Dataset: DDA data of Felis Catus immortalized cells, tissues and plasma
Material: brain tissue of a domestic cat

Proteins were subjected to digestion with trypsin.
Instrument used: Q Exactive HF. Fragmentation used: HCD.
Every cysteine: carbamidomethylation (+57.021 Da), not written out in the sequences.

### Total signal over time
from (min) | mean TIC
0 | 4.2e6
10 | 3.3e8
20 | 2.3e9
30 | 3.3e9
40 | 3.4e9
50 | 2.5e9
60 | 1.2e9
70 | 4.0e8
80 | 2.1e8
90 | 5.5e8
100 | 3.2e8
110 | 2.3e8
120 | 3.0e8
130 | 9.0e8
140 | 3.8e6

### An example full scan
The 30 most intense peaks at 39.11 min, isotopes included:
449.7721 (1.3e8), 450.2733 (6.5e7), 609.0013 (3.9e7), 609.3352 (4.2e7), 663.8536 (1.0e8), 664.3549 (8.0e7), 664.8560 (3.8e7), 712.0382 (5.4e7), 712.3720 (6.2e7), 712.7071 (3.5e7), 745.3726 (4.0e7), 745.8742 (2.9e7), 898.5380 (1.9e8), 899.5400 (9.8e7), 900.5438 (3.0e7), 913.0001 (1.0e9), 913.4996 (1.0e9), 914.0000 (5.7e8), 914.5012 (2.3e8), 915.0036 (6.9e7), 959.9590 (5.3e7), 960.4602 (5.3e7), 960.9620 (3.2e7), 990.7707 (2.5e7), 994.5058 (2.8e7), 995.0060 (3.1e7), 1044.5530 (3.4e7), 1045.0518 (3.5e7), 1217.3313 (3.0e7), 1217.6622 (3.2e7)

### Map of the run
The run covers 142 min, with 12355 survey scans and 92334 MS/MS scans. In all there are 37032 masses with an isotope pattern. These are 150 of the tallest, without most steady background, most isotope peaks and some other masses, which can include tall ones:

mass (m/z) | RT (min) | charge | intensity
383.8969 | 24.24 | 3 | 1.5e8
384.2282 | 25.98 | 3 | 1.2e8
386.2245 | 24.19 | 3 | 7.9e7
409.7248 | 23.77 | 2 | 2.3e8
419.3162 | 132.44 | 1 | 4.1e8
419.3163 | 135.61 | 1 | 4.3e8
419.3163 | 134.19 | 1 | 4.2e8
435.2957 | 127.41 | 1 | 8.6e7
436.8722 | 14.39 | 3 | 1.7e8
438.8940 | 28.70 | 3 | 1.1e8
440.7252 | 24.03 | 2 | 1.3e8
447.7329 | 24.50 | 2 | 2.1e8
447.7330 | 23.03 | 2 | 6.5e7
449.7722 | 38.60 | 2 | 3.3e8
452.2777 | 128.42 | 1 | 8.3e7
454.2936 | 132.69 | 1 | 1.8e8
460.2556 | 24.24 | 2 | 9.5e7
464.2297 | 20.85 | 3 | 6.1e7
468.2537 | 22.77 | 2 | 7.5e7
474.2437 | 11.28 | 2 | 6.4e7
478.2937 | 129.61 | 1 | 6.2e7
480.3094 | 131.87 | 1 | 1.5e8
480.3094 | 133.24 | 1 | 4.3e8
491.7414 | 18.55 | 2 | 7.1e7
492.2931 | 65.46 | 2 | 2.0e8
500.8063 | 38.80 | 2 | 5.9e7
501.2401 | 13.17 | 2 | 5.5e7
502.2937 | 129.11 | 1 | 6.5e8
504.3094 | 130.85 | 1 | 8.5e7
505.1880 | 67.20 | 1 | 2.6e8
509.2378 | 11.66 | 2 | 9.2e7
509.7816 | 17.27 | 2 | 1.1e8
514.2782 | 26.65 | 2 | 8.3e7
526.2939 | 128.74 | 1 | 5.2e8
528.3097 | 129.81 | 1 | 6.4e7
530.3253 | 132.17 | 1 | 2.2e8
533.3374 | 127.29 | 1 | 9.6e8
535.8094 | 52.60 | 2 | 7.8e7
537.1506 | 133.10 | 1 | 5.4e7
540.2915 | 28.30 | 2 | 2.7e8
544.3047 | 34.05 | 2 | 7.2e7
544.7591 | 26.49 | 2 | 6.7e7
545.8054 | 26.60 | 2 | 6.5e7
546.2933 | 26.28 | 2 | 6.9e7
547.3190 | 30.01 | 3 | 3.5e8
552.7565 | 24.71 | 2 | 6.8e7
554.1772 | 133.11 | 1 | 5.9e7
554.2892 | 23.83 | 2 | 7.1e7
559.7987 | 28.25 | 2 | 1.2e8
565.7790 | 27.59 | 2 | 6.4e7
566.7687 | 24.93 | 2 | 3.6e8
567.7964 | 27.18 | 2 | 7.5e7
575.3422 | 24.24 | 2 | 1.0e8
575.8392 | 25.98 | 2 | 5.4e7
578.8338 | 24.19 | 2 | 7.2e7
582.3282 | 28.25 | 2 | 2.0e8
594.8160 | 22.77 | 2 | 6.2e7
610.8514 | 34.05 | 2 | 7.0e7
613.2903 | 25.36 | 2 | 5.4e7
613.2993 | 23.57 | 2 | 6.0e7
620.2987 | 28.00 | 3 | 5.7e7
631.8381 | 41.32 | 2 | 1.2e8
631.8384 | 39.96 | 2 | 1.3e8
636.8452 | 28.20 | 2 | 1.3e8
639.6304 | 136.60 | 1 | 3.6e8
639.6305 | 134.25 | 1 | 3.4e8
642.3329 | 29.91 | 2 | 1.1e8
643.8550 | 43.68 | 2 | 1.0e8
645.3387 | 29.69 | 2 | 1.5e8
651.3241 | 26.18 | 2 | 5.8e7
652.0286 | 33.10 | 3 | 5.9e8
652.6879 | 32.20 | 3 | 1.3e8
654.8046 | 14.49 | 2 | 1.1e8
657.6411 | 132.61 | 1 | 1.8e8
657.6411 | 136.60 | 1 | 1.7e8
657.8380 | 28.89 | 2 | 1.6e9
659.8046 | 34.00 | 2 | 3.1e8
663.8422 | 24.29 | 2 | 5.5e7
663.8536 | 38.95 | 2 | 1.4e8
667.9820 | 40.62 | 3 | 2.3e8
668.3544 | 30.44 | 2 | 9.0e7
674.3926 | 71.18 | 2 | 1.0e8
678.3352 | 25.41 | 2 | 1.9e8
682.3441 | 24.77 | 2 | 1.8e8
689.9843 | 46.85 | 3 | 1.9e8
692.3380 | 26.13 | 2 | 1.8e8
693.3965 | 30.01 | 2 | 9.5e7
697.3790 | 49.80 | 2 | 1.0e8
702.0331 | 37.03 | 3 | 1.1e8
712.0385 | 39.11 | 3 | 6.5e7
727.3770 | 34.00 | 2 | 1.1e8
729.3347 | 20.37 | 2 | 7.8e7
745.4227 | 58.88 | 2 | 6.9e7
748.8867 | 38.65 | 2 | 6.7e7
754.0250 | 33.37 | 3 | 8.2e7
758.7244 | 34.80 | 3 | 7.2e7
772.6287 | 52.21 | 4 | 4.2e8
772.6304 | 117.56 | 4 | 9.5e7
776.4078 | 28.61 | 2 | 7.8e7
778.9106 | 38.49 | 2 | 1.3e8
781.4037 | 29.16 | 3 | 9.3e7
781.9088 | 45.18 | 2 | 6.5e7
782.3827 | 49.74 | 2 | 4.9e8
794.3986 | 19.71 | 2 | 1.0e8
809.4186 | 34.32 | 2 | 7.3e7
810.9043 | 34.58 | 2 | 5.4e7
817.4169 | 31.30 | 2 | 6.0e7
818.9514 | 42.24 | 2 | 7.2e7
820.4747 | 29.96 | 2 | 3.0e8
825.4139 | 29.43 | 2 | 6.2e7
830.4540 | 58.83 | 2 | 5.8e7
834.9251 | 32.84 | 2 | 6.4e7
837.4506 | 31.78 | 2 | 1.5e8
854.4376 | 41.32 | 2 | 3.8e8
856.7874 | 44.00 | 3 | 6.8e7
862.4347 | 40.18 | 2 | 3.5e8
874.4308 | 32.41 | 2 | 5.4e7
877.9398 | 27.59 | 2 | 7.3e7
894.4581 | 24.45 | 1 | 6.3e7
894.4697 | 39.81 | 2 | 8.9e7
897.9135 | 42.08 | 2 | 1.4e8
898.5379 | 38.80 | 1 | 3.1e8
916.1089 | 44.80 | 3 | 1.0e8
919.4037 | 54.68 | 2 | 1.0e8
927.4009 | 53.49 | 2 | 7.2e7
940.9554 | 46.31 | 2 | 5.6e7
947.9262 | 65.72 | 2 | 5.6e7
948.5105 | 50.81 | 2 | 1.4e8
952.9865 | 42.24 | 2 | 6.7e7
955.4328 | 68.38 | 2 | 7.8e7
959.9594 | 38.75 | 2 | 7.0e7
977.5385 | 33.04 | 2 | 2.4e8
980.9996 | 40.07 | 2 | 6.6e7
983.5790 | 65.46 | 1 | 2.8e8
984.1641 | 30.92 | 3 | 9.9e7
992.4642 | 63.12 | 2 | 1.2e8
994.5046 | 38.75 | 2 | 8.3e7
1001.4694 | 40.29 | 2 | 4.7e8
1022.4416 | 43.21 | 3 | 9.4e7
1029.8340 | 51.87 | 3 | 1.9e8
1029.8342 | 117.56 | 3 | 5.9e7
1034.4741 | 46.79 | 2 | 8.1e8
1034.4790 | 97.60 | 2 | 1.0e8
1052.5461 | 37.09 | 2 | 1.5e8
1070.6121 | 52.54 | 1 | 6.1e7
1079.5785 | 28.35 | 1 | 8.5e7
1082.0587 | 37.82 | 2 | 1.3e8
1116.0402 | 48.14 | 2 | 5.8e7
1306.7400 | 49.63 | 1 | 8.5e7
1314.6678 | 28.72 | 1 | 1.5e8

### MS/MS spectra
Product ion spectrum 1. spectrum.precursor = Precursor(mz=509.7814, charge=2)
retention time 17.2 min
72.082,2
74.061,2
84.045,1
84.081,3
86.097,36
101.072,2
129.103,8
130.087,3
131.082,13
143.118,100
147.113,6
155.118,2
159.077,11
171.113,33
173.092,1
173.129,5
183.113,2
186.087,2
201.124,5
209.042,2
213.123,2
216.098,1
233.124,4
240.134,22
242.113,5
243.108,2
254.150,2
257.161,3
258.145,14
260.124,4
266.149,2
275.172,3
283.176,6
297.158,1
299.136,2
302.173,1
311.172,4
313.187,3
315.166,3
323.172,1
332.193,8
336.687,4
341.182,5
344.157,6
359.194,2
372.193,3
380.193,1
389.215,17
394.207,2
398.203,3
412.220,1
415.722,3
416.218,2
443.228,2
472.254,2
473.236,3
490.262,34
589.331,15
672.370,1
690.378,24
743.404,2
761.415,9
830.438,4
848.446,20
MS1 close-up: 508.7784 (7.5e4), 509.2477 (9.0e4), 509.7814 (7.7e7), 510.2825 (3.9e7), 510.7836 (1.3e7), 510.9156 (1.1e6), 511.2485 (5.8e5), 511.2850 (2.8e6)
Assignment: GLSATVTGGQK
Est. probability: 0.99
Could also be: none
Protein: Myelin proteolipid protein (PLP1, A0ABI7Z0I9)
Peak identities: 72.082 (V immonium), 74.061 (T immonium), 84.045 (Q-17 immonium), 84.081 (K-17 immonium), 86.097 (L/I immonium), 101.072 (Q immonium), 129.103 (y1-18), 130.087 (y1-17), 131.082 (internal SA-28), 143.118 (a2), 147.113 (y1), 159.077 (internal SA), 171.113 (b2), 173.092 (internal AT), 173.129 (internal LS-28), 183.113 (internal LS-18), 186.087 (internal GQ), 201.124 (internal LS), 216.098 (internal TGG), 240.134 (b3-18), 242.113 (internal SAT-18), 243.108 (internal GGQ), 257.161 (y2-18), 258.145 (b3), 260.124 (internal SAT), 275.172 (y2), 302.173 (internal TVT), 311.172 (b4-18), 315.166 (y3-17), 332.193 (y3), 336.687 (y7-18^2+), 344.157 (internal TGGQ), 359.194 (internal SATV), 389.215 (y4), 412.220 (b5-18), 415.722 (y9-18^2+), 416.218 (y9-17^2+), 472.254 (y5-18), 473.236 (y5-17), 490.262 (y5), 589.331 (y6), 672.370 (y7-18), 690.378 (y7), 743.404 (y8-18), 761.415 (y8), 830.438 (y9-18), 848.446 (y9)

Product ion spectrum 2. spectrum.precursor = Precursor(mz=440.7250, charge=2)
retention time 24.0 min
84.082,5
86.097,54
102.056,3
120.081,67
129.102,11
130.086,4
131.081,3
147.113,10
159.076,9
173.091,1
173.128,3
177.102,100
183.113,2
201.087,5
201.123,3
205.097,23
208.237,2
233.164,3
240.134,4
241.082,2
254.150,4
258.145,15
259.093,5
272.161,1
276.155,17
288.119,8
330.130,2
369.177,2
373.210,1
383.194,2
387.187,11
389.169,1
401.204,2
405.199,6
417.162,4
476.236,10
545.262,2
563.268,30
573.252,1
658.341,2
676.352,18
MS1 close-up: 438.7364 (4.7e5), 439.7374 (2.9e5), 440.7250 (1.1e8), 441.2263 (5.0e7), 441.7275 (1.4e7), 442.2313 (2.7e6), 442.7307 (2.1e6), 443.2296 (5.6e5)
Assignment: GFLSAEEK
Est. probability: 0.99
Could also be: none
Protein: a variant or close relative of Hemoglobin subunit beta-A/B (HBB, P07412)
Peak identities: 84.082 (K-17 immonium), 86.097 (L/I immonium), 102.056 (E immonium), 120.081 (F immonium), 129.102 (y1-18), 130.086 (y1-17), 131.081 (internal SA-28), 147.113 (y1), 159.076 (internal SA), 173.091 (internal AE-28), 173.128 (internal LS-28), 177.102 (a2), 183.113 (internal LS-18), 201.087 (internal AE), 201.123 (internal LS), 205.097 (b2), 241.082 (internal EE-18), 254.150 (internal LSA-18), 258.145 (y2-18), 259.093 (internal EE), 272.161 (internal LSA), 276.155 (y2), 288.119 (internal SAE), 330.130 (internal AEE), 387.187 (y3-18), 401.204 (internal LSAE), 405.199 (y3), 417.162 (internal SAEE), 476.236 (y4), 545.262 (y5-18), 563.268 (y5), 658.341 (y6-18), 676.352 (y6)

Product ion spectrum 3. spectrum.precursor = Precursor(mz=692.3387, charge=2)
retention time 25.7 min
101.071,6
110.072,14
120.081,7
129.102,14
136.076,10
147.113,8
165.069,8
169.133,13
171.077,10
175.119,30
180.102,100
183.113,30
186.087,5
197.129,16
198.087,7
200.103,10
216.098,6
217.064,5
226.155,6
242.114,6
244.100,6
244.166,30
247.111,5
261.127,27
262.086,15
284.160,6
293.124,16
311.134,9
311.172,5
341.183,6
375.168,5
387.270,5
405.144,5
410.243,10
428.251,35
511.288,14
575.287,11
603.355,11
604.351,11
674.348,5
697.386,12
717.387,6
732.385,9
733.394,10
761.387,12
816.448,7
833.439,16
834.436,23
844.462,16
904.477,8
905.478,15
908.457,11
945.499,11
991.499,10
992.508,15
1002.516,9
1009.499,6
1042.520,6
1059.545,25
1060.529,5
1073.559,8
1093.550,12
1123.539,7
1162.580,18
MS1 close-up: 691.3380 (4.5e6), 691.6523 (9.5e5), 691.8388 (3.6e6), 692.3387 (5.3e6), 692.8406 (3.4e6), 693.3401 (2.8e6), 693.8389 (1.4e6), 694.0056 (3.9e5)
Assignment: IM(+15.99)NTFSVM(+15.99)PSPK
Est. probability: 0.99
Could also be: none
Protein: a variant or close relative of Tubulin beta 4A class IVa (TUBB4A, A0ABI8ASP1)
Peak identities: 120.081 (F immonium), 129.102 (y1-18), 147.113 (y1), 197.129 (b2-64), 226.155 (y2-18), 244.166 (y2), 261.127 (b2), 311.172 (b3-64), 375.168 (b3), 410.243 (y4-18), 428.251 (y4), 511.288 (y5-64), 575.287 (y5), 674.348 (y6), 697.386 (y7-64), 761.387 (y7), 844.462 (y8-64), 908.457 (y8), 945.499 (y9-64), 991.499 (y9-18), 1009.499 (y9), 1059.545 (y10-64), 1123.539 (y10)

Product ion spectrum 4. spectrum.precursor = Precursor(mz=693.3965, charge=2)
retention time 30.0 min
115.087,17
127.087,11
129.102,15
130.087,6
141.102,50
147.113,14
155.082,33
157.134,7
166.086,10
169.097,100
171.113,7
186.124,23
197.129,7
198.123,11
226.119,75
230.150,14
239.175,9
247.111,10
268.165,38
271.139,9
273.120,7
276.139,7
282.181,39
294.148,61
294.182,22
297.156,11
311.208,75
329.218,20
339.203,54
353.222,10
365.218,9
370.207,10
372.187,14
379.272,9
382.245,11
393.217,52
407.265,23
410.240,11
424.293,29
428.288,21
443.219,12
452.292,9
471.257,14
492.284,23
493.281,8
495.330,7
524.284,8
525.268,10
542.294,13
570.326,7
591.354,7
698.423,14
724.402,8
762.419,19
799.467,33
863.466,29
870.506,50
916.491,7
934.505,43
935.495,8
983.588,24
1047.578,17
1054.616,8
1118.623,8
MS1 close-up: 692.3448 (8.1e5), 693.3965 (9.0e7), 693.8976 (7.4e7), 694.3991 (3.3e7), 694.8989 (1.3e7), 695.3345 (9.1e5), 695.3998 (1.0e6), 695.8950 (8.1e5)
Assignment: LGPALATGNVVVM(+15.99)K
Est. probability: 0.99
Could also be: none
Protein: Aldehyde dehydrogenase domain-containing protein (ALDH2, A0ABI8ADG5)
Peak identities: 129.102 (y1-18), 130.087 (y1-17), 147.113 (y1), 171.113 (b2), 226.119 (internal GPA), 230.150 (y2-64), 268.165 (b3), 271.139 (internal GNV), 273.120 (internal TGN), 276.139 (y2-18), 282.181 (internal PAL), 294.148 (y2), 311.208 (a4), 329.218 (y3-64), 339.203 (b4), 370.207 (internal GNVV), 372.187 (internal TGNV), 393.217 (y3), 428.288 (y4-64), 492.284 (y4), 591.354 (y5), 698.423 (y7-64), 762.419 (y7), 799.467 (y8-64), 863.466 (y8), 870.506 (y9-64), 916.491 (y9-18), 934.505 (y9), 983.588 (y10-64), 1047.578 (y10), 1118.623 (y11)

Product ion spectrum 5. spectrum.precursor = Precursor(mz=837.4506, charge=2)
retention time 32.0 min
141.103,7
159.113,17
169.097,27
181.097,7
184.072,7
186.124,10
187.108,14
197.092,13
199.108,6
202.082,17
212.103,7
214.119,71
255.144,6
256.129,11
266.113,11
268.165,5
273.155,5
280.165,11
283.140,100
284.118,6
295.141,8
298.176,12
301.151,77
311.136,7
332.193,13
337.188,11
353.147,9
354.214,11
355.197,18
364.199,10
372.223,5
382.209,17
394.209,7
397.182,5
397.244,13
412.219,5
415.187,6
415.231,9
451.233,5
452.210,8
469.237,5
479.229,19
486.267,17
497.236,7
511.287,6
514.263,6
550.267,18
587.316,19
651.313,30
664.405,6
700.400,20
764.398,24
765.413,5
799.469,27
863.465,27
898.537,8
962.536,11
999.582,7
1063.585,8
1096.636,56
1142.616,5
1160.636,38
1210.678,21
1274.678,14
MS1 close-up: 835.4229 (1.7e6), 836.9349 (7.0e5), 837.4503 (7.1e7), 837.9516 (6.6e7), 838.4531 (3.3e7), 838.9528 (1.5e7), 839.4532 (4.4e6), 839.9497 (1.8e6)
Assignment: VNSVNPTVVLTAM(+15.99)GQK
Est. probability: 0.99
Could also be: none
Protein: Carbonyl reductase [NADPH] 2-like (A0ABI7Y459)
Peak identities: 159.113 (internal SV-28), 169.097 (internal SV-18), 181.097 (internal PT-18), 184.072 (internal NS-18), 186.124 (a2), 187.108 (internal SV), 197.092 (b2-17), 199.108 (internal PT), 202.082 (internal NS), 212.103 (internal NP), 214.119 (b2), 273.155 (a3), 280.165 (internal PTV-18), 283.140 (b3-18), 298.176 (internal PTV), 301.151 (b3), 332.193 (y3), 382.209 (b4-18), 397.244 (internal PTVV), 412.219 (internal VNPT), 415.231 (y4-64), 479.229 (y4), 486.267 (a5), 497.236 (b5-17), 514.263 (b5), 550.267 (y5), 587.316 (y6-64), 651.313 (y6), 700.400 (y7-64), 764.398 (y7), 799.469 (y8-64), 863.465 (y8), 898.537 (y9-64), 962.536 (y9), 999.582 (y10-64), 1063.585 (y10), 1096.636 (y11-64), 1142.616 (y11-18), 1160.636 (y11), 1210.678 (y12-64), 1274.678 (y12)

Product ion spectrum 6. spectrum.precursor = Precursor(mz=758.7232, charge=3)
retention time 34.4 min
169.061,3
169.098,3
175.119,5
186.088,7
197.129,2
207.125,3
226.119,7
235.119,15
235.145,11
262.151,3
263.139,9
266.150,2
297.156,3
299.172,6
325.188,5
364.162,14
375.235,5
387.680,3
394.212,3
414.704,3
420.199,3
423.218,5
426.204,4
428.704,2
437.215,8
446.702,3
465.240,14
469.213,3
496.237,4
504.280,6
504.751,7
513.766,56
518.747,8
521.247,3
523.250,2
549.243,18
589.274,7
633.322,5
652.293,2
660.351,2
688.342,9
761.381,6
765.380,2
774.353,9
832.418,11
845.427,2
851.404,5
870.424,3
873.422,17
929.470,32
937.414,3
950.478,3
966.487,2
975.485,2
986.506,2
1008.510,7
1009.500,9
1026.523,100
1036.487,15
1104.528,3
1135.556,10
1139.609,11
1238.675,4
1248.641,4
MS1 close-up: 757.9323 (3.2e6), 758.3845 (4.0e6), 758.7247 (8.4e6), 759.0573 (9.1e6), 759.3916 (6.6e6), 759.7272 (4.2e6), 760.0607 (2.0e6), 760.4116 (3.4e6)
Assignment: GQPHEPQVYVLPPAQEELSR
Est. probability: 0.99
Could also be: none
Protein: IgG constant region (A0A291NHF4)
Peak identities: 169.061 (b2-17), 169.098 (internal PA), 175.119 (y1), 186.088 (b2), 207.125 (internal PH-28), 226.119 (internal QP), 235.119 (internal PH), 235.145 (internal VY-28), 262.151 (y2), 263.139 (internal VY), 266.150 (internal PPA), 297.156 (internal PAQ), 325.188 (internal PQV), 364.162 (internal PHE), 375.235 (y3), 387.680 (b7^2+), 394.212 (internal PPAQ), 420.199 (b4), 428.704 (b8-17^2+), 437.215 (b8^2+), 465.240 (y8^2+), 504.280 (y4), 513.766 (y9^2+), 518.747 (b9^2+), 521.247 (a5), 523.250 (internal PPAQE), 549.243 (b5), 589.274 (internal PHEPQ), 633.322 (y5), 652.293 (internal PPAQEE), 688.342 (internal PHEPQV), 761.381 (y6), 774.353 (b7), 832.418 (y7), 845.427 (a8), 873.422 (b8), 929.470 (y8), 1008.510 (y9-18), 1009.500 (y9-17), 1026.523 (y9), 1036.487 (b9), 1135.556 (b10), 1139.609 (y10), 1238.675 (y11), 1248.641 (b11)

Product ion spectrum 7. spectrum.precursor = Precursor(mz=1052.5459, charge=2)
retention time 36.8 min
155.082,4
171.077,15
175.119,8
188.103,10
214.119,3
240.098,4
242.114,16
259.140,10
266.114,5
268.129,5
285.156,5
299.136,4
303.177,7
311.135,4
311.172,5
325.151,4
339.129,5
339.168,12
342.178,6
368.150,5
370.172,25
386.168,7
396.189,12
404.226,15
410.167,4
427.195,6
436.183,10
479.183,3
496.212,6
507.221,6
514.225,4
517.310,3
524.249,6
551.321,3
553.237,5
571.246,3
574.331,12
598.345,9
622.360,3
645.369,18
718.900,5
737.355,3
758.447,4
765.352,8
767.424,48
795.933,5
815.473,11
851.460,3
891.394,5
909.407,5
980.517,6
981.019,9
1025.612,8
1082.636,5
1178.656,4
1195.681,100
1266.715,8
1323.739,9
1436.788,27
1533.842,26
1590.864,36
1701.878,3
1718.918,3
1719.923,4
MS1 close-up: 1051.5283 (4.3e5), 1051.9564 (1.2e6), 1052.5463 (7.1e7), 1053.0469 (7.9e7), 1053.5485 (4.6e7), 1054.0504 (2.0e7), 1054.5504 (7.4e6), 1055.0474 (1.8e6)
Assignment: GSP(+15.99)GAQGPP(+15.99)GAP(+15.99)GPLGIAGITGAR
Est. probability: 0.65
Could also be: none
Protein: Collagen type III alpha 1 chain (COL3A1, A0ABI7YMF6), if the peptide is right
Peak identities: 155.082 (internal GP), 171.077 (internal P(+15.99)G), 175.119 (y1), 240.098 (b3-18), 242.114 (internal P(+15.99)GA), 268.129 (internal GPP(+15.99)), 299.136 (internal GAP(+15.99)G), 303.177 (y3), 325.151 (internal GPP(+15.99)G), 339.168 (internal PP(+15.99)GA), 370.172 (internal P(+15.99)GAQ), 386.168 (b5), 396.189 (internal QGPP(+15.99)), 404.226 (y4), 427.195 (internal P(+15.99)GAQG), 496.212 (b6-18), 514.225 (b6), 517.310 (y5), 524.249 (internal P(+15.99)GAQGP), 551.321 (internal P(+15.99)GPLGI), 553.237 (b7-18), 571.246 (b7), 574.331 (y6), 598.345 (y13^2+), 645.369 (y7), 718.900 (y16^2+), 758.447 (y8), 767.424 (y17^2+), 795.933 (y18^2+), 815.473 (y9), 891.394 (b11-18), 909.407 (b11), 980.517 (y22^2+), 981.019 (y22^2+ isotope), 1025.612 (y11), 1082.636 (y12), 1178.656 (y13-17), 1195.681 (y13), 1266.715 (y14), 1323.739 (y15), 1436.788 (y16), 1533.842 (y17), 1590.864 (y18), 1718.918 (y19), 1719.923 (y19 isotope)

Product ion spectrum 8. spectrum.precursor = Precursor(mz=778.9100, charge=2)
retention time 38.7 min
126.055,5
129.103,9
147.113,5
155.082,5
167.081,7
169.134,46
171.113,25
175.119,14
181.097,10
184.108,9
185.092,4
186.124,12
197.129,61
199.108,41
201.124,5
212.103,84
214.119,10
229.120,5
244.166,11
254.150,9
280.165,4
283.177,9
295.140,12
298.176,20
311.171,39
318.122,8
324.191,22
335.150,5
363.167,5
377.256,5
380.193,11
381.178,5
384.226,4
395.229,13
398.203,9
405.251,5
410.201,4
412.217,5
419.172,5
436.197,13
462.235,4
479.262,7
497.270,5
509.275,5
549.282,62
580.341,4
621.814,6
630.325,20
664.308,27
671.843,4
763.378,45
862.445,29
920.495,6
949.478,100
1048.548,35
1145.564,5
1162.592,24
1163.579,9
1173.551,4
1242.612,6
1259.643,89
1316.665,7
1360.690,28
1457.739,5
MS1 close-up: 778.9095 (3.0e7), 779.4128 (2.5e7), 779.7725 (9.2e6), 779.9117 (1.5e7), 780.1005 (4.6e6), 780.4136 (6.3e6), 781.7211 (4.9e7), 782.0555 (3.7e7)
Assignment: VPTPNVSVVDLTCR
Est. probability: 0.99
Could also be: none
Protein: Glyceraldehyde-3-phosphate dehydrogenase (GAPDH, Q9N2D5)
Peak identities: 169.134 (a2), 171.113 (internal PT-28), 175.119 (y1), 181.097 (internal PT-18), 184.108 (internal PN-28), 186.124 (internal NV-28), 197.129 (b2), 199.108 (internal PT), 201.124 (internal DL-28), 212.103 (internal PN), 214.119 (internal NV), 229.120 (internal DL), 280.165 (b3-18), 298.176 (b3), 311.171 (internal PNV), 318.122 (y2-17), 335.150 (y2), 395.229 (b4), 398.203 (internal PNVS), 410.201 (internal PTPN), 412.217 (internal TPNV), 419.172 (y3-17), 436.197 (y3), 497.270 (internal PNVSV), 509.275 (b5), 549.282 (y4), 621.814 (y11-17^2+), 630.325 (y11^2+), 664.308 (y5), 671.843 (y12-18^2+), 763.378 (y6), 862.445 (y7), 949.478 (y8), 1048.548 (y9), 1145.564 (y10-17), 1162.592 (y10), 1242.612 (y11-17), 1259.643 (y11), 1360.690 (y12), 1457.739 (y13)

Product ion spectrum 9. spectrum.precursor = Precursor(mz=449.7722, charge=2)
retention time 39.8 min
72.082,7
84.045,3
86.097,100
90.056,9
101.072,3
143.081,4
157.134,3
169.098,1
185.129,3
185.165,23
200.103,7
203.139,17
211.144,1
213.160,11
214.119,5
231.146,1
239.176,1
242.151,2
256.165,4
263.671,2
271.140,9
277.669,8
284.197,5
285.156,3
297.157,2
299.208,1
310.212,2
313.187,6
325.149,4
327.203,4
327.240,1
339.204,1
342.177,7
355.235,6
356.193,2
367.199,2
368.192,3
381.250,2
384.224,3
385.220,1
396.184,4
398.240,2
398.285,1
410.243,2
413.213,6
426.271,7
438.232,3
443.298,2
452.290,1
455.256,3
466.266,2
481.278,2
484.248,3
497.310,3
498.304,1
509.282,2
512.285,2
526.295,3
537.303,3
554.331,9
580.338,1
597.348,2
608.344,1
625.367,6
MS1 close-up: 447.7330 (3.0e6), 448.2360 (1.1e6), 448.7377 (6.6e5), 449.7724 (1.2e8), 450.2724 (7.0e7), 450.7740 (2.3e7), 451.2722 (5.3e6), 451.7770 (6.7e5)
Assignment: LVAAAQAALA
Est. probability: 0.99
Could also be: none
Protein: Albumin (ALB, P49064)
Peak identities: 72.082 (V immonium), 84.045 (Q-17 immonium), 86.097 (L/I immonium), 90.056 (y1), 101.072 (Q immonium), 143.081 (internal AA), 185.129 (y2-18), 185.165 (a2), 200.103 (internal AQ), 203.139 (y2), 213.160 (b2), 214.119 (internal AAA), 242.151 (internal VAA), 256.165 (y3-18), 271.140 (internal AAQ), 284.197 (b3), 313.187 (internal VAAA), 327.203 (y4-18), 327.240 (a4), 342.177 (internal AAAQ), 355.235 (b4), 384.224 (internal QAAL), 426.271 (b5), 537.303 (b6-17), 554.331 (b6), 608.344 (b7-17), 625.367 (b7)

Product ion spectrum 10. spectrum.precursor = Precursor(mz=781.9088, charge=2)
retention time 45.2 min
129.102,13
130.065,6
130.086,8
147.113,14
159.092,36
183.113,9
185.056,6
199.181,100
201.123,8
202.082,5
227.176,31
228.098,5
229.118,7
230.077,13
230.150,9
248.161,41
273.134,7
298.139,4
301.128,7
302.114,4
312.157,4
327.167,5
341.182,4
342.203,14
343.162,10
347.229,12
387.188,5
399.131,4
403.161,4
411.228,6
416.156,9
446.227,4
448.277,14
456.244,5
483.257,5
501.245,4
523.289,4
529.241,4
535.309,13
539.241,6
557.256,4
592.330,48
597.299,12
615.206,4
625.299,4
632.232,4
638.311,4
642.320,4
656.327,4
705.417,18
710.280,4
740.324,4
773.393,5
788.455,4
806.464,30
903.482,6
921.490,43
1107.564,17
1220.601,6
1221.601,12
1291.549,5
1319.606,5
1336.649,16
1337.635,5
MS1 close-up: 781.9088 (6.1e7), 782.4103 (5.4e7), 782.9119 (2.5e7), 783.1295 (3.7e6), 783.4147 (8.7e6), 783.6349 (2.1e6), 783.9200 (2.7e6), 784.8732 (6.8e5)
Assignment: LLDNWDTLGSTVTK
Est. probability: 0.99
Could also be: none
Protein: Apolipoprotein A-I (APOA1, A0ABI7YH13)
Peak identities: 129.102 (y1-18), 130.086 (y1-17), 147.113 (y1), 159.092 (W immonium), 183.113 (internal TV-18), 199.181 (a2), 201.123 (internal TV), 202.082 (internal DN-28), 227.176 (b2), 229.118 (internal LD), 230.077 (internal DN), 230.150 (y2-18), 248.161 (y2), 273.134 (internal NW-28), 301.128 (internal NW), 302.114 (internal WD), 342.203 (b3), 343.162 (internal LDN), 347.229 (y3), 387.188 (internal DTLG), 403.161 (internal WDT), 416.156 (internal DNW), 448.277 (y4), 456.244 (b4), 529.241 (internal LDNW), 535.309 (y5), 592.330 (y6), 625.299 (b5-17), 642.320 (b5), 705.417 (y7), 740.324 (b6-17), 773.393 (parent-17^2+), 788.455 (y8-18), 806.464 (y8), 903.482 (y9-18), 921.490 (y9), 1107.564 (y10), 1221.601 (y11), 1319.606 (y12-17), 1336.649 (y12)

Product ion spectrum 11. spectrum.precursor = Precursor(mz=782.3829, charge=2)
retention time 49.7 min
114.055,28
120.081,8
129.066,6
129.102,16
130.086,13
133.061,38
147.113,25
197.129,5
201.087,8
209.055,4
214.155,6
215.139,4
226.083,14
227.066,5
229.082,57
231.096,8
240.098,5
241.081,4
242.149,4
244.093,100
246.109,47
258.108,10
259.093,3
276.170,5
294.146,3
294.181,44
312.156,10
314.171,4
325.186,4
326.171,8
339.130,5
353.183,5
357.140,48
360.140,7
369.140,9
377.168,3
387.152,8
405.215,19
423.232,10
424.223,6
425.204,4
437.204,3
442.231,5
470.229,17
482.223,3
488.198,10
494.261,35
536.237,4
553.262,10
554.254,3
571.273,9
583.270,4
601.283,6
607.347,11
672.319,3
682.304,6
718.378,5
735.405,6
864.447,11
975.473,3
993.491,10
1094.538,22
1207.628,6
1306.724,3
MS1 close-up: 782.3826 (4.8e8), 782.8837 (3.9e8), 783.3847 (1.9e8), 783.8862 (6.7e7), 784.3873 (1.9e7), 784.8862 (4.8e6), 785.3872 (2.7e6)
Assignment: (+42.01)-ADQLTEEQIAEFK
Est. probability: 0.99
Could also be: none
Protein: EF-hand domain-containing protein (NFYB, A0ABI7X5G1)
Peak identities: 114.055 (b1), 120.081 (F immonium), 129.102 (y1-18), 130.086 (y1-17), 147.113 (y1), 197.129 (internal LT-18), 201.087 (a2), 214.155 (internal QL-28), 215.139 (internal LT), 229.082 (b2), 231.096 (internal TE), 240.098 (internal EQ-18), 241.081 (internal EE-18), 242.149 (internal QL), 244.093 (internal DQ), 258.108 (internal EQ), 259.093 (internal EE), 276.170 (y2-18), 294.181 (y2), 314.171 (internal IAE), 339.130 (b3-18), 357.140 (b3), 360.140 (internal TEE), 369.140 (internal EEQ-18), 387.152 (internal EEQ), 405.215 (y3-18), 442.231 (a4), 470.229 (b4), 488.198 (internal TEEQ), 494.261 (y4), 553.262 (b5-18), 571.273 (b5), 607.347 (y5), 682.304 (b6-18), 718.378 (y6-17), 735.405 (y6), 864.447 (y7), 975.473 (y8-18), 993.491 (y8), 1094.538 (y9), 1207.628 (y10)

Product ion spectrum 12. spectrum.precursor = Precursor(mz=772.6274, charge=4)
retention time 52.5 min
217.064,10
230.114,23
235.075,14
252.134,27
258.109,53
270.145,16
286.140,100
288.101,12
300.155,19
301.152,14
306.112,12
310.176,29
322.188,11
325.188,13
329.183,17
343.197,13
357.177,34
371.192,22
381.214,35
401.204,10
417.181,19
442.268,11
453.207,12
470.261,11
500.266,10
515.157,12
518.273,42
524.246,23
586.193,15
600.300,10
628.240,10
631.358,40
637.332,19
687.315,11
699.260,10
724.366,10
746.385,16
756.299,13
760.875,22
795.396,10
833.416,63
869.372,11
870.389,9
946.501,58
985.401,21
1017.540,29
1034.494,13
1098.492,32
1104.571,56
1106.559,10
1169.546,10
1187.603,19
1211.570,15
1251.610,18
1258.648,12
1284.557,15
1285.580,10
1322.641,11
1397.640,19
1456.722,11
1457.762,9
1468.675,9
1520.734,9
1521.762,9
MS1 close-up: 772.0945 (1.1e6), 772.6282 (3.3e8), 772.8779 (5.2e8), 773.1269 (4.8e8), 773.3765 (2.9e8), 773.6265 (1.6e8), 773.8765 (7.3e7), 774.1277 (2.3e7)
Assignment: VADALTQAVAHM(+15.99)DDLPTAM(+15.99)SALSDLHAYK
Est. probability: 0.99
Could also be: none
Protein: Hemoglobin subunit alpha (HBA, P07405) (or a close relative)
Peak identities: 217.064 (internal M(+15.99)S-18), 230.114 (internal TQ), 235.075 (internal M(+15.99)S), 252.134 (internal PTA-18), 258.109 (internal ADA), 270.145 (internal PTA), 286.140 (b3), 288.101 (internal AM(+15.99)S-18), 300.155 (internal DAL), 301.152 (internal TQA), 306.112 (internal AM(+15.99)S), 310.176 (y2), 322.188 (internal LHA), 325.188 (internal LTQ-18), 329.183 (a4), 343.197 (internal LTQ), 357.177 (b4), 371.192 (internal ADAL), 381.214 (y3), 401.204 (internal DALT), 417.181 (internal PTAM(+15.99)), 442.268 (a5), 453.207 (internal SDLH), 470.261 (b5), 500.266 (y9-18^2+), 515.157 (internal HM(+15.99)DD), 518.273 (y4), 631.358 (y5), 746.385 (y6), 760.875 (y14^2+), 833.416 (y7), 946.501 (y8), 1017.540 (y9), 1104.571 (y10), 1187.603 (y11-64), 1251.610 (y11), 1258.648 (y12-64), 1322.641 (y12), 1520.734 (y14)

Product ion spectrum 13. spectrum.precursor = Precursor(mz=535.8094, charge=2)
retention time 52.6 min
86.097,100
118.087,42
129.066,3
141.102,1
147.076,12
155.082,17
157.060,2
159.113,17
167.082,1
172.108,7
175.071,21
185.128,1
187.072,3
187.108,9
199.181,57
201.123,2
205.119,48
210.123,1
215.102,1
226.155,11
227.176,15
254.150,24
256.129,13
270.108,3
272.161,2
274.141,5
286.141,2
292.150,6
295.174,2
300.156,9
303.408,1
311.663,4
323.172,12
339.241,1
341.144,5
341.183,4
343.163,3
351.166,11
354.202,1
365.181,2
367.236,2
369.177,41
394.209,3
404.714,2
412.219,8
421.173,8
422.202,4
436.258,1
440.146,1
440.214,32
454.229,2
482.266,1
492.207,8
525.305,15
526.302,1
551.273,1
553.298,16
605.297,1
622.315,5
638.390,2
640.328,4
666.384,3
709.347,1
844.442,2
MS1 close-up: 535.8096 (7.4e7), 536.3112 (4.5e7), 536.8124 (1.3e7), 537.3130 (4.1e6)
Assignment: ILPGVDALSSV
Est. probability: 0.98
Could also be: none
Protein: Phosphoglycerate kinase (PGK1, A0ABI7VS79)
Peak identities: 86.097 (L/I immonium), 118.087 (y1), 147.076 (internal SS-28), 155.082 (internal PG), 157.060 (internal SS-18), 175.071 (internal SS), 185.128 (internal AL), 187.072 (internal DA), 187.108 (y2-18), 199.181 (a2), 201.123 (internal LS), 205.119 (y2), 215.102 (internal VD), 227.176 (b2), 254.150 (internal PGV), 272.161 (internal ALS), 274.141 (y3-18), 286.141 (internal VDA), 292.150 (y3), 300.156 (internal DAL), 343.163 (internal GVDA), 367.236 (internal LPGV), 369.177 (internal PGVD), 440.214 (internal PGVDA), 553.298 (internal PGVDAL), 638.390 (a7), 666.384 (b7), 844.442 (y9)

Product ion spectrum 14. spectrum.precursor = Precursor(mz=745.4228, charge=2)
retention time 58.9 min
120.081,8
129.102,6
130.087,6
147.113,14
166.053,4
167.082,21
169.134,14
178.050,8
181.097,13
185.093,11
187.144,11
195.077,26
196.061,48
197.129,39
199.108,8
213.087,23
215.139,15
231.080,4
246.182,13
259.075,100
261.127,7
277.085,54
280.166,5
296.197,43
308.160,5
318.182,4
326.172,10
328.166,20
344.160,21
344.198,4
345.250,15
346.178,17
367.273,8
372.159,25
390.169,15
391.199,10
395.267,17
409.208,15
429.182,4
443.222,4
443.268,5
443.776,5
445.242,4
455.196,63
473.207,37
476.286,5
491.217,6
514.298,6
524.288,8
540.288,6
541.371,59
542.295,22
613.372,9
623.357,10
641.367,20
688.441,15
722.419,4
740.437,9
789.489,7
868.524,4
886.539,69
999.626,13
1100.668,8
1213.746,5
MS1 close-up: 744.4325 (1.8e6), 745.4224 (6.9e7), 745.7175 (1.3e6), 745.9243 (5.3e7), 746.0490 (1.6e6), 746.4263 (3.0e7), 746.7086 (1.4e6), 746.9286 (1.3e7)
Assignment: EM(+15.99)LTLPTFPVVVK
Est. probability: 0.99
Could also be: none
Protein: Synapsin II (SYN2, A0ABI7WQI1)
Peak identities: 120.081 (F immonium), 129.102 (y1-18), 130.087 (y1-17), 147.113 (y1), 169.134 (internal PV-28), 181.097 (internal PT-18), 187.144 (internal LT-28), 197.129 (internal PV), 199.108 (internal PT), 213.087 (b2-64), 215.139 (internal LT), 246.182 (y2), 259.075 (b2-18), 261.127 (internal M(+15.99)L), 277.085 (b2), 296.197 (internal PVV), 326.172 (b3-64), 328.166 (internal PTF-18), 344.198 (internal FPV), 345.250 (y3), 346.178 (internal PTF), 372.159 (b3-18), 390.169 (b3), 395.267 (internal PVVV), 443.268 (internal FPVV), 443.776 (y8^2+), 445.242 (internal TFPV), 473.207 (b4-18), 491.217 (b4), 541.371 (y5), 542.295 (internal PTFPV), 641.367 (internal PTFPVV), 688.441 (y6), 789.489 (y7), 868.524 (y8-18), 886.539 (y8), 999.626 (y9), 1100.668 (y10), 1213.746 (y11)

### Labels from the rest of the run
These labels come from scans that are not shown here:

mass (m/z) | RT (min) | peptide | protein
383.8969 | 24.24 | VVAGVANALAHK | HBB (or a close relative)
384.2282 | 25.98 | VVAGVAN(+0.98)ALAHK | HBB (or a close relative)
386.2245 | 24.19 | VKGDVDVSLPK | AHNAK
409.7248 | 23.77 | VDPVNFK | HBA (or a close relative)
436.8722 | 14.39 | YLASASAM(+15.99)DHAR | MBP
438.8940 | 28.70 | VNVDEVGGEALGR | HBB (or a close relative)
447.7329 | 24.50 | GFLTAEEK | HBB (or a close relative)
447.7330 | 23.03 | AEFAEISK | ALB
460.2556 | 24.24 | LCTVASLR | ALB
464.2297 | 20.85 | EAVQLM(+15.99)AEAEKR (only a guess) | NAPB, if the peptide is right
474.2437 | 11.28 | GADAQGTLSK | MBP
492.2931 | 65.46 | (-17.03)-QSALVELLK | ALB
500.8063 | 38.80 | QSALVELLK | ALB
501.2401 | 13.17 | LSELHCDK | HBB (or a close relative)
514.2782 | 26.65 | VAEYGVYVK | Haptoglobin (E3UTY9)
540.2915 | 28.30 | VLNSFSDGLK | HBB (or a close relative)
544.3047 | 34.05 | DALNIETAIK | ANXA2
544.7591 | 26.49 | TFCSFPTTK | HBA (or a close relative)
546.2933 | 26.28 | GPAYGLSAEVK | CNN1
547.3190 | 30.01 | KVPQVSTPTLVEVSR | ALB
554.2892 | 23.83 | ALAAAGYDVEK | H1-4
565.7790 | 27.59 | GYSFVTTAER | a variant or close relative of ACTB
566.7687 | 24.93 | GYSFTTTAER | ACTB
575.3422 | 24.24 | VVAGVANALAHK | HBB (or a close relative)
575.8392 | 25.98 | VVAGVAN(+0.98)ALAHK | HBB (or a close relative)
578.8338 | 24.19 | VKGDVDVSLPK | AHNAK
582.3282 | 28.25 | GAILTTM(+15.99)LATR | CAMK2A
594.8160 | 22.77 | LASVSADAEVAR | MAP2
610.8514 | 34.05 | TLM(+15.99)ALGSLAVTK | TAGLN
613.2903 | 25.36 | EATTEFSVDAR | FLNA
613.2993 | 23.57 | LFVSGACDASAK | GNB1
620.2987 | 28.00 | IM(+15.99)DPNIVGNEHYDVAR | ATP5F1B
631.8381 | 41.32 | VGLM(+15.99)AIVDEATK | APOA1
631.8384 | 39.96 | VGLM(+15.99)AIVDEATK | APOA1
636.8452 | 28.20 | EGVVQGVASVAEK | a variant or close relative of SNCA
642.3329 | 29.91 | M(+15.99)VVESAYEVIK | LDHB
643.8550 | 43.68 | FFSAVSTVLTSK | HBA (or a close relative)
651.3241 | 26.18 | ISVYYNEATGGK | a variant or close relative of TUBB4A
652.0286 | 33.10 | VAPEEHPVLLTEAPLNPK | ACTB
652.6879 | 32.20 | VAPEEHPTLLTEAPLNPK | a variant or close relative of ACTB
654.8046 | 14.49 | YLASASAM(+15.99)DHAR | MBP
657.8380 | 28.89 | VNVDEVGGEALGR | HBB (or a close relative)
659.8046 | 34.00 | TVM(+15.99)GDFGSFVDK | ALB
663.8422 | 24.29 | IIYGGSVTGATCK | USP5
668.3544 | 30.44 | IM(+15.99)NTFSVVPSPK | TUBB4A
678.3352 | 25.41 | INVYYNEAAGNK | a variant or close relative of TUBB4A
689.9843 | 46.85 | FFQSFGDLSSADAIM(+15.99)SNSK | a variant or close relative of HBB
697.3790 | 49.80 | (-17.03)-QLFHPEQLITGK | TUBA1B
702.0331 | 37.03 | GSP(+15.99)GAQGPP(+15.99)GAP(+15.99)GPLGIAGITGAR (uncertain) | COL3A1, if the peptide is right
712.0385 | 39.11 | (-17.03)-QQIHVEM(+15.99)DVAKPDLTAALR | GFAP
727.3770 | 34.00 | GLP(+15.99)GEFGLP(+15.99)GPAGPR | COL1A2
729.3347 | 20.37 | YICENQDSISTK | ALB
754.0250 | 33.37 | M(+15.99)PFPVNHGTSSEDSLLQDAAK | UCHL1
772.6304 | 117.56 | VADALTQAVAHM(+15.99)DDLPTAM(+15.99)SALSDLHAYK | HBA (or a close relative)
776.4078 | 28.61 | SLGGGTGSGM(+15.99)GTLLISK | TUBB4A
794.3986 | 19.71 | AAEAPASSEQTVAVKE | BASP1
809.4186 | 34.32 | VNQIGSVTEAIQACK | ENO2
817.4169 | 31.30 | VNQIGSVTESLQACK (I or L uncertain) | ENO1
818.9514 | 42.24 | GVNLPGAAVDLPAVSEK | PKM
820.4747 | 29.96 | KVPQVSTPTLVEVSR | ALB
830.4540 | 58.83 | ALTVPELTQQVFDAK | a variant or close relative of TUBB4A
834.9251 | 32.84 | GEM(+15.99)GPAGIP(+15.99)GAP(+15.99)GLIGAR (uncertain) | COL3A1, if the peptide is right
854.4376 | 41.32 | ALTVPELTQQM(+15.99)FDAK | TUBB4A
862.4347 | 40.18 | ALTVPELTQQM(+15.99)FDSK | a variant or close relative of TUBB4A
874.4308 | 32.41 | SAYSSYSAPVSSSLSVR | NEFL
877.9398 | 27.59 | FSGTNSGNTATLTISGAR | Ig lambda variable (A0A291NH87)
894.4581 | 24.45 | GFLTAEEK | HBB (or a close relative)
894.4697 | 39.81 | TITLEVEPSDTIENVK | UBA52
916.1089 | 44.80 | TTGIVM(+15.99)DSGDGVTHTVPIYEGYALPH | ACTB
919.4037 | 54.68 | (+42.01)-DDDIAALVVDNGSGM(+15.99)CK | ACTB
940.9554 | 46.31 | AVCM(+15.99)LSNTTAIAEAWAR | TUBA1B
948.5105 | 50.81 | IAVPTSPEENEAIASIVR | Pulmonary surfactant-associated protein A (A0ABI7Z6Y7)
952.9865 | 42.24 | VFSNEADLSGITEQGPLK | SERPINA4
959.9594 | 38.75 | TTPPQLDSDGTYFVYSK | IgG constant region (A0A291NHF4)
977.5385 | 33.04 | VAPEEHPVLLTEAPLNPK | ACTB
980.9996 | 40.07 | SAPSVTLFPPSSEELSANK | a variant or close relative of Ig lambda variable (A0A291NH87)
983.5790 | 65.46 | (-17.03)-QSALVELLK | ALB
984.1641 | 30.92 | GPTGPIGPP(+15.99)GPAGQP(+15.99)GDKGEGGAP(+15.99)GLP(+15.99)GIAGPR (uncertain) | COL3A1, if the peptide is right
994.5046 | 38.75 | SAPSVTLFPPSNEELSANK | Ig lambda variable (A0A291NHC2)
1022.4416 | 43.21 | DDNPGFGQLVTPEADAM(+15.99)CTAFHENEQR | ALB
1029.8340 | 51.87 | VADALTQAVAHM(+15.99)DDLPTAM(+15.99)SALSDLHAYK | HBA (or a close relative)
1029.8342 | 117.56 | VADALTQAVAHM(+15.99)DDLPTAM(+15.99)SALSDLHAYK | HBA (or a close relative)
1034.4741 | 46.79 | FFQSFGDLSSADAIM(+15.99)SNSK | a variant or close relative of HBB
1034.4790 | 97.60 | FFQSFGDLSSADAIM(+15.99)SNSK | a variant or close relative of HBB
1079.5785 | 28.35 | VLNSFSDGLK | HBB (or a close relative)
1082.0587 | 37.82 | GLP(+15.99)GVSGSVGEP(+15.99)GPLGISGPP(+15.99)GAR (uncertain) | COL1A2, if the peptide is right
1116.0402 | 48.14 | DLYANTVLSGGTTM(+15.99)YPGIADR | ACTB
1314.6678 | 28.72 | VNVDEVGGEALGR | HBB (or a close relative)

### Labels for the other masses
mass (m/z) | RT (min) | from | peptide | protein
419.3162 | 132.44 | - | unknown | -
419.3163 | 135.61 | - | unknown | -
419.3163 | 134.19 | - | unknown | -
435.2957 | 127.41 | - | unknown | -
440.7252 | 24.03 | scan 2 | GFLSAEEK | a variant or close relative of HBB
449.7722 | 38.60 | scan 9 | LVAAAQAALA | ALB
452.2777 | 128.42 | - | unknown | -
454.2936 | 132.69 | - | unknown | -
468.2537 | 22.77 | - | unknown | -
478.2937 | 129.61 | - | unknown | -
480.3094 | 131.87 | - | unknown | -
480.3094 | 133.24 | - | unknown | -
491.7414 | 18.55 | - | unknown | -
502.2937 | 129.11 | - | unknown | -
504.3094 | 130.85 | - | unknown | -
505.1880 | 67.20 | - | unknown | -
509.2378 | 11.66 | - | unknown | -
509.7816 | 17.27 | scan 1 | GLSATVTGGQK | PLP1
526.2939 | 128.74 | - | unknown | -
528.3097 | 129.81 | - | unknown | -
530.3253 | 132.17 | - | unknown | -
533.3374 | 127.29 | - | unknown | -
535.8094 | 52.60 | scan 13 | ILPGVDALSSV | PGK1
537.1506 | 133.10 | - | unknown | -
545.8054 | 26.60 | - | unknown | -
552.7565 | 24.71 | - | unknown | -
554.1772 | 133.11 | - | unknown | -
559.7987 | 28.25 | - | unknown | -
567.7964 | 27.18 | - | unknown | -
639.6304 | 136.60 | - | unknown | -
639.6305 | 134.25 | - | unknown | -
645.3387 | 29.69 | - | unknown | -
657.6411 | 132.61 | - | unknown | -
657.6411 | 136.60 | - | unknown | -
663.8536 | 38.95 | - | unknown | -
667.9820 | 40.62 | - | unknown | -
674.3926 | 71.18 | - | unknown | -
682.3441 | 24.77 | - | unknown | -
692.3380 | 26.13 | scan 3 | IM(+15.99)NTFSVM(+15.99)PSPK | a variant or close relative of TUBB4A
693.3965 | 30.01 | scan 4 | LGPALATGNVVVM(+15.99)K | ALDH2
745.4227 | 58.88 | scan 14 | EM(+15.99)LTLPTFPVVVK | SYN2
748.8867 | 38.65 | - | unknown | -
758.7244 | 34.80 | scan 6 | GQPHEPQVYVLPPAQEELSR | IgG constant region (A0A291NHF4)
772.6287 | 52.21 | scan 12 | VADALTQAVAHM(+15.99)DDLPTAM(+15.99)SALSDLHAYK | HBA (or a close relative)
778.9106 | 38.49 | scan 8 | VPTPNVSVVDLTCR | GAPDH
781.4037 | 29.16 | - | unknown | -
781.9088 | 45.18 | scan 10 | LLDNWDTLGSTVTK | APOA1
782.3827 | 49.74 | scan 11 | (+42.01)-ADQLTEEQIAEFK | NFYB
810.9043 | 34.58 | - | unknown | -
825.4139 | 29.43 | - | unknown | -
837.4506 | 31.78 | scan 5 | VNSVNPTVVLTAM(+15.99)GQK | Carbonyl reductase [NADPH] 2-like (A0ABI7Y459)
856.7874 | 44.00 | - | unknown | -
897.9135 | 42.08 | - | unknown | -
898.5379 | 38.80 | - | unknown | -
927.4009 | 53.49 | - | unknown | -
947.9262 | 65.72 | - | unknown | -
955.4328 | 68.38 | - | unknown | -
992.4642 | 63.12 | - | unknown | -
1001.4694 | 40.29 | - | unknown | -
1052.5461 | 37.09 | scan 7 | GSP(+15.99)GAQGPP(+15.99)GAP(+15.99)GPLGIAGITGAR (uncertain) | COL3A1, if the peptide is right
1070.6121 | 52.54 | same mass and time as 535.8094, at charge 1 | ILPGVDALSSV | PGK1
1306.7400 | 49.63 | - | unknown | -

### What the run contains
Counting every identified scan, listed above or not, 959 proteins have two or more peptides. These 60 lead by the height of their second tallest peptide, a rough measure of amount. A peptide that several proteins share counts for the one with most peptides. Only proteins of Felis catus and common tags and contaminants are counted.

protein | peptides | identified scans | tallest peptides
Hemoglobin subunit beta-A/B (HBB, P07412) | 20 | 319 | 1.6e9 8.1e8 2.7e8
Actin, cytoplasmic 1 (ACTB, A0ABI7WIJ4) | 36 | 266 | 5.9e8 3.6e8 1.5e8
Tubulin beta 4A class IVa (TUBB4A, A0ABI8ASP1) | 38 | 272 | 3.8e8 3.5e8 1.9e8
Albumin (ALB, P49064) | 37 | 167 | 3.5e8 3.3e8 3.1e8
Hemoglobin subunit alpha (HBA, P07405) | 11 | 63 | 4.2e8 2.3e8 1.6e8
Glyceraldehyde-3-phosphate dehydrogenase (GAPDH, Q9N2D5) | 13 | 63 | 1.3e8 1.1e8 1.7e7
Fibrillar collagen NC1 domain-containing protein (COL1A2, A0ABI7WFR3) | 23 | 40 | 1.3e8 1.1e8 3.9e7
Tubulin alpha chain (TUBA1B, A0ABI7ZID7) | 27 | 168 | 1.1e9 1.0e8 6.1e7
Collagen type III alpha 1 chain (COL3A1, A0ABI7YMF6) | 17 | 29 | 1.5e8 9.9e7 6.4e7
calcium/calmodulin-dependent protein kinase (CAMK2A, A0ABI7YMR2) | 14 | 64 | 2.0e8 9.0e7 1.1e7
IgG constant region (A0A291NHF4) | 12 | 81 | 7.2e7 7.0e7 2.7e7
Ig lambda variable (A0A291NH87) | 5 | 35 | 7.3e7 6.6e7 2.6e6
Apolipoprotein A-I (APOA1, A0ABI7YH13) | 23 | 110 | 1.3e8 6.5e7 3.3e7
Myelin basic protein (MBP, A0ABI7VTS4) | 9 | 82 | 1.7e8 6.4e7 2.0e7
Dihydropyrimidinase-related protein 2 (DPYSL2, A0ABI7XY36) | 21 | 74 | 1.1e8 5.4e7 4.3e7
phosphopyruvate hydratase (ENO1, A0ABI8AHC4) | 22 | 138 | 6.0e7 5.3e7 2.8e7
Sodium/potassium-transporting ATPase subunit alpha (LOC101083636, A0ABI7YVU7) | 48 | 206 | 5.2e7 5.1e7 5.0e7
Carbonyl reductase [NADPH] 2-like (A0ABI7Y459) | 11 | 46 | 1.5e8 4.9e7 9.1e6
Malate dehydrogenase, mitochondrial (MDH2, K0J107) | 17 | 45 | 5.1e7 4.9e7 1.8e7
Pulmonary surfactant-associated protein A (LOC101101085, A0ABI7Z6Y7) | 4 | 35 | 1.4e8 4.9e7 2.7e6
Triosephosphate isomerase (USP5, A0ABI7XRR2) | 17 | 57 | 5.5e7 4.8e7 2.0e7
Ubiquitin carboxyl-terminal hydrolase (UCHL1, A0ABI7ZPN9) | 6 | 22 | 8.2e7 4.8e7 6.6e6
Creatine kinase B-type (CKB, A0ABI7XC08) | 12 | 158 | 4.9e7 4.6e7 3.0e7
Phosphoglycerate kinase (PGK1, A0ABI7VS79) | 16 | 42 | 7.8e7 4.6e7 3.6e7
Glial fibrillary acidic protein (GFAP, A0ABI7WV05) | 26 | 99 | 6.5e7 4.5e7 4.0e7
Myelin proteolipid protein (PLP1, A0ABI7Z0I9) | 5 | 22 | 1.1e8 4.5e7 2.7e7
Calponin-homology (CH) domain-containing protein (FLNA, A0ABI7VSR4) | 56 | 166 | 5.4e7 4.1e7 2.8e7
Alpha-synuclein (SNCA, A0ABI7Y1E3) | 13 | 97 | 1.3e8 4.1e7 3.9e7
Pyruvate kinase PKM (PKM, P11979) | 24 | 131 | 7.2e7 3.6e7 2.2e7
Transgelin (TAGLN, A0ABI8ADB1) | 13 | 50 | 7.0e7 3.6e7 2.9e7
ATP synthase subunit alpha (ATP5F1A, A0ABI7YD11) | 15 | 228 | 5.1e7 3.4e7 2.1e7
Heat shock protein family A (Hsp70) member 8 (HSPA8, A0ABI7YYV4) | 22 | 104 | 4.6e7 3.4e7 2.9e7
Neurofilament light polypeptide (NEFL, A0ABI7YWN3) | 24 | 84 | 5.4e7 3.3e7 2.6e7
Neurofilament medium polypeptide (NEFM, A0ABI7YX24) | 27 | 65 | 4.1e7 3.3e7 2.1e7
AHNAK nucleoprotein (AHNAK, A0ABI8ARF9) | 123 | 267 | 7.9e7 3.2e7 2.9e7
Fructose-bisphosphate aldolase (ALDOC, A0ABI7ZFD5) | 11 | 43 | 4.8e7 3.2e7 1.3e7
ATP synthase subunit beta (ATP5F1B, A0ABI7XJT4) | 20 | 64 | 5.7e7 3.1e7 2.0e7
60 kDa heat shock protein, mitochondrial (A0ABI7YC12) | 24 | 72 | 3.1e7 2.9e7 1.7e7
Fructose-bisphosphate aldolase (ALDOA, A0ABI7ZTN8) | 19 | 98 | 7.2e7 2.8e7 2.7e7
Serpin domain-containing protein (SERPINA4, A0ABI7Y024) | 8 | 33 | 6.7e7 2.8e7 2.9e6
14-3-3 domain-containing protein (YWHAE, A0ABI8AMK1) | 17 | 76 | 4.5e7 2.6e7 2.0e7
Microtubule-associated protein (MAP2, A0ABI7YUH5) | 43 | 118 | 6.2e7 2.4e7 1.5e7
Guanine nucleotide-binding protein G(o) subunit alpha (GNAO1, A0ABI7W0X8) | 12 | 23 | 2.5e7 2.4e7 6.8e6
phosphopyruvate hydratase (ENO2, A0ABI7YLD6) | 12 | 78 | 7.3e7 2.3e7 1.4e7
Spectrin beta chain (SPTBN1, A0ABI7VRP5) | 53 | 112 | 2.8e7 2.2e7 1.2e7
Collagen type I alpha 1 chain (COL1A1, A0ABI7YWL3) | 24 | 34 | 2.4e7 2.2e7 1.9e7
Talin 1 (TLN1, A0ABI7X3Y4) | 47 | 120 | 5.1e7 2.1e7 1.1e7
Histidine kinase/HSP90-like ATPase domain-containing protein (HSP90AB1, A0ABI7XV76) | 20 | 53 | 7.2e7 2.1e7 1.6e7
Histone H2B (H2BC4, A0ABI7Y7W4) | 9 | 17 | 1.2e8 2.1e7 1.4e7
ADF-H domain-containing protein (MANF, A0ABI7ZQ15) | 9 | 31 | 2.0e7 2.0e7 8.3e6
G protein subunit beta 1 (GNB1, A0ABI8AFL9) | 6 | 28 | 6.0e7 2.0e7 6.5e6
Myosin-9 (MYH9, A0ABI7YXZ1) | 49 | 143 | 3.5e7 1.9e7 1.9e7
Syntaxin binding protein 1 (STXBP1, A0ABI8ALC4) | 16 | 57 | 3.9e7 1.9e7 8.1e6
Non-selective voltage-gated ion channel VDAC1 (VDAC2, A0ABI8A0Q6) | 13 | 35 | 2.0e7 1.9e7 1.8e7
Peroxiredoxin-5 (A0ABI7YRC6) | 7 | 15 | 4.0e7 1.9e7 4.6e6
Profilin (PFN1, A0ABI7ZTY4) | 4 | 48 | 2.5e7 1.8e7 1.2e7
EF-hand domain-containing protein (NFYB, A0ABI7X5G1) | 8 | 176 | 4.9e8 1.7e7 1.5e7
Clathrin heavy chain (CLTC, A0ABI7Z5T9) | 32 | 66 | 1.8e7 1.7e7 1.4e7
Complement C3 (C3, A0ABI8ASK7) | 17 | 36 | 1.8e7 1.7e7 5.5e6
Calponin (CNN1, A0ABI7ZVX9) | 3 | 7 | 6.9e7 1.7e7 3.3e5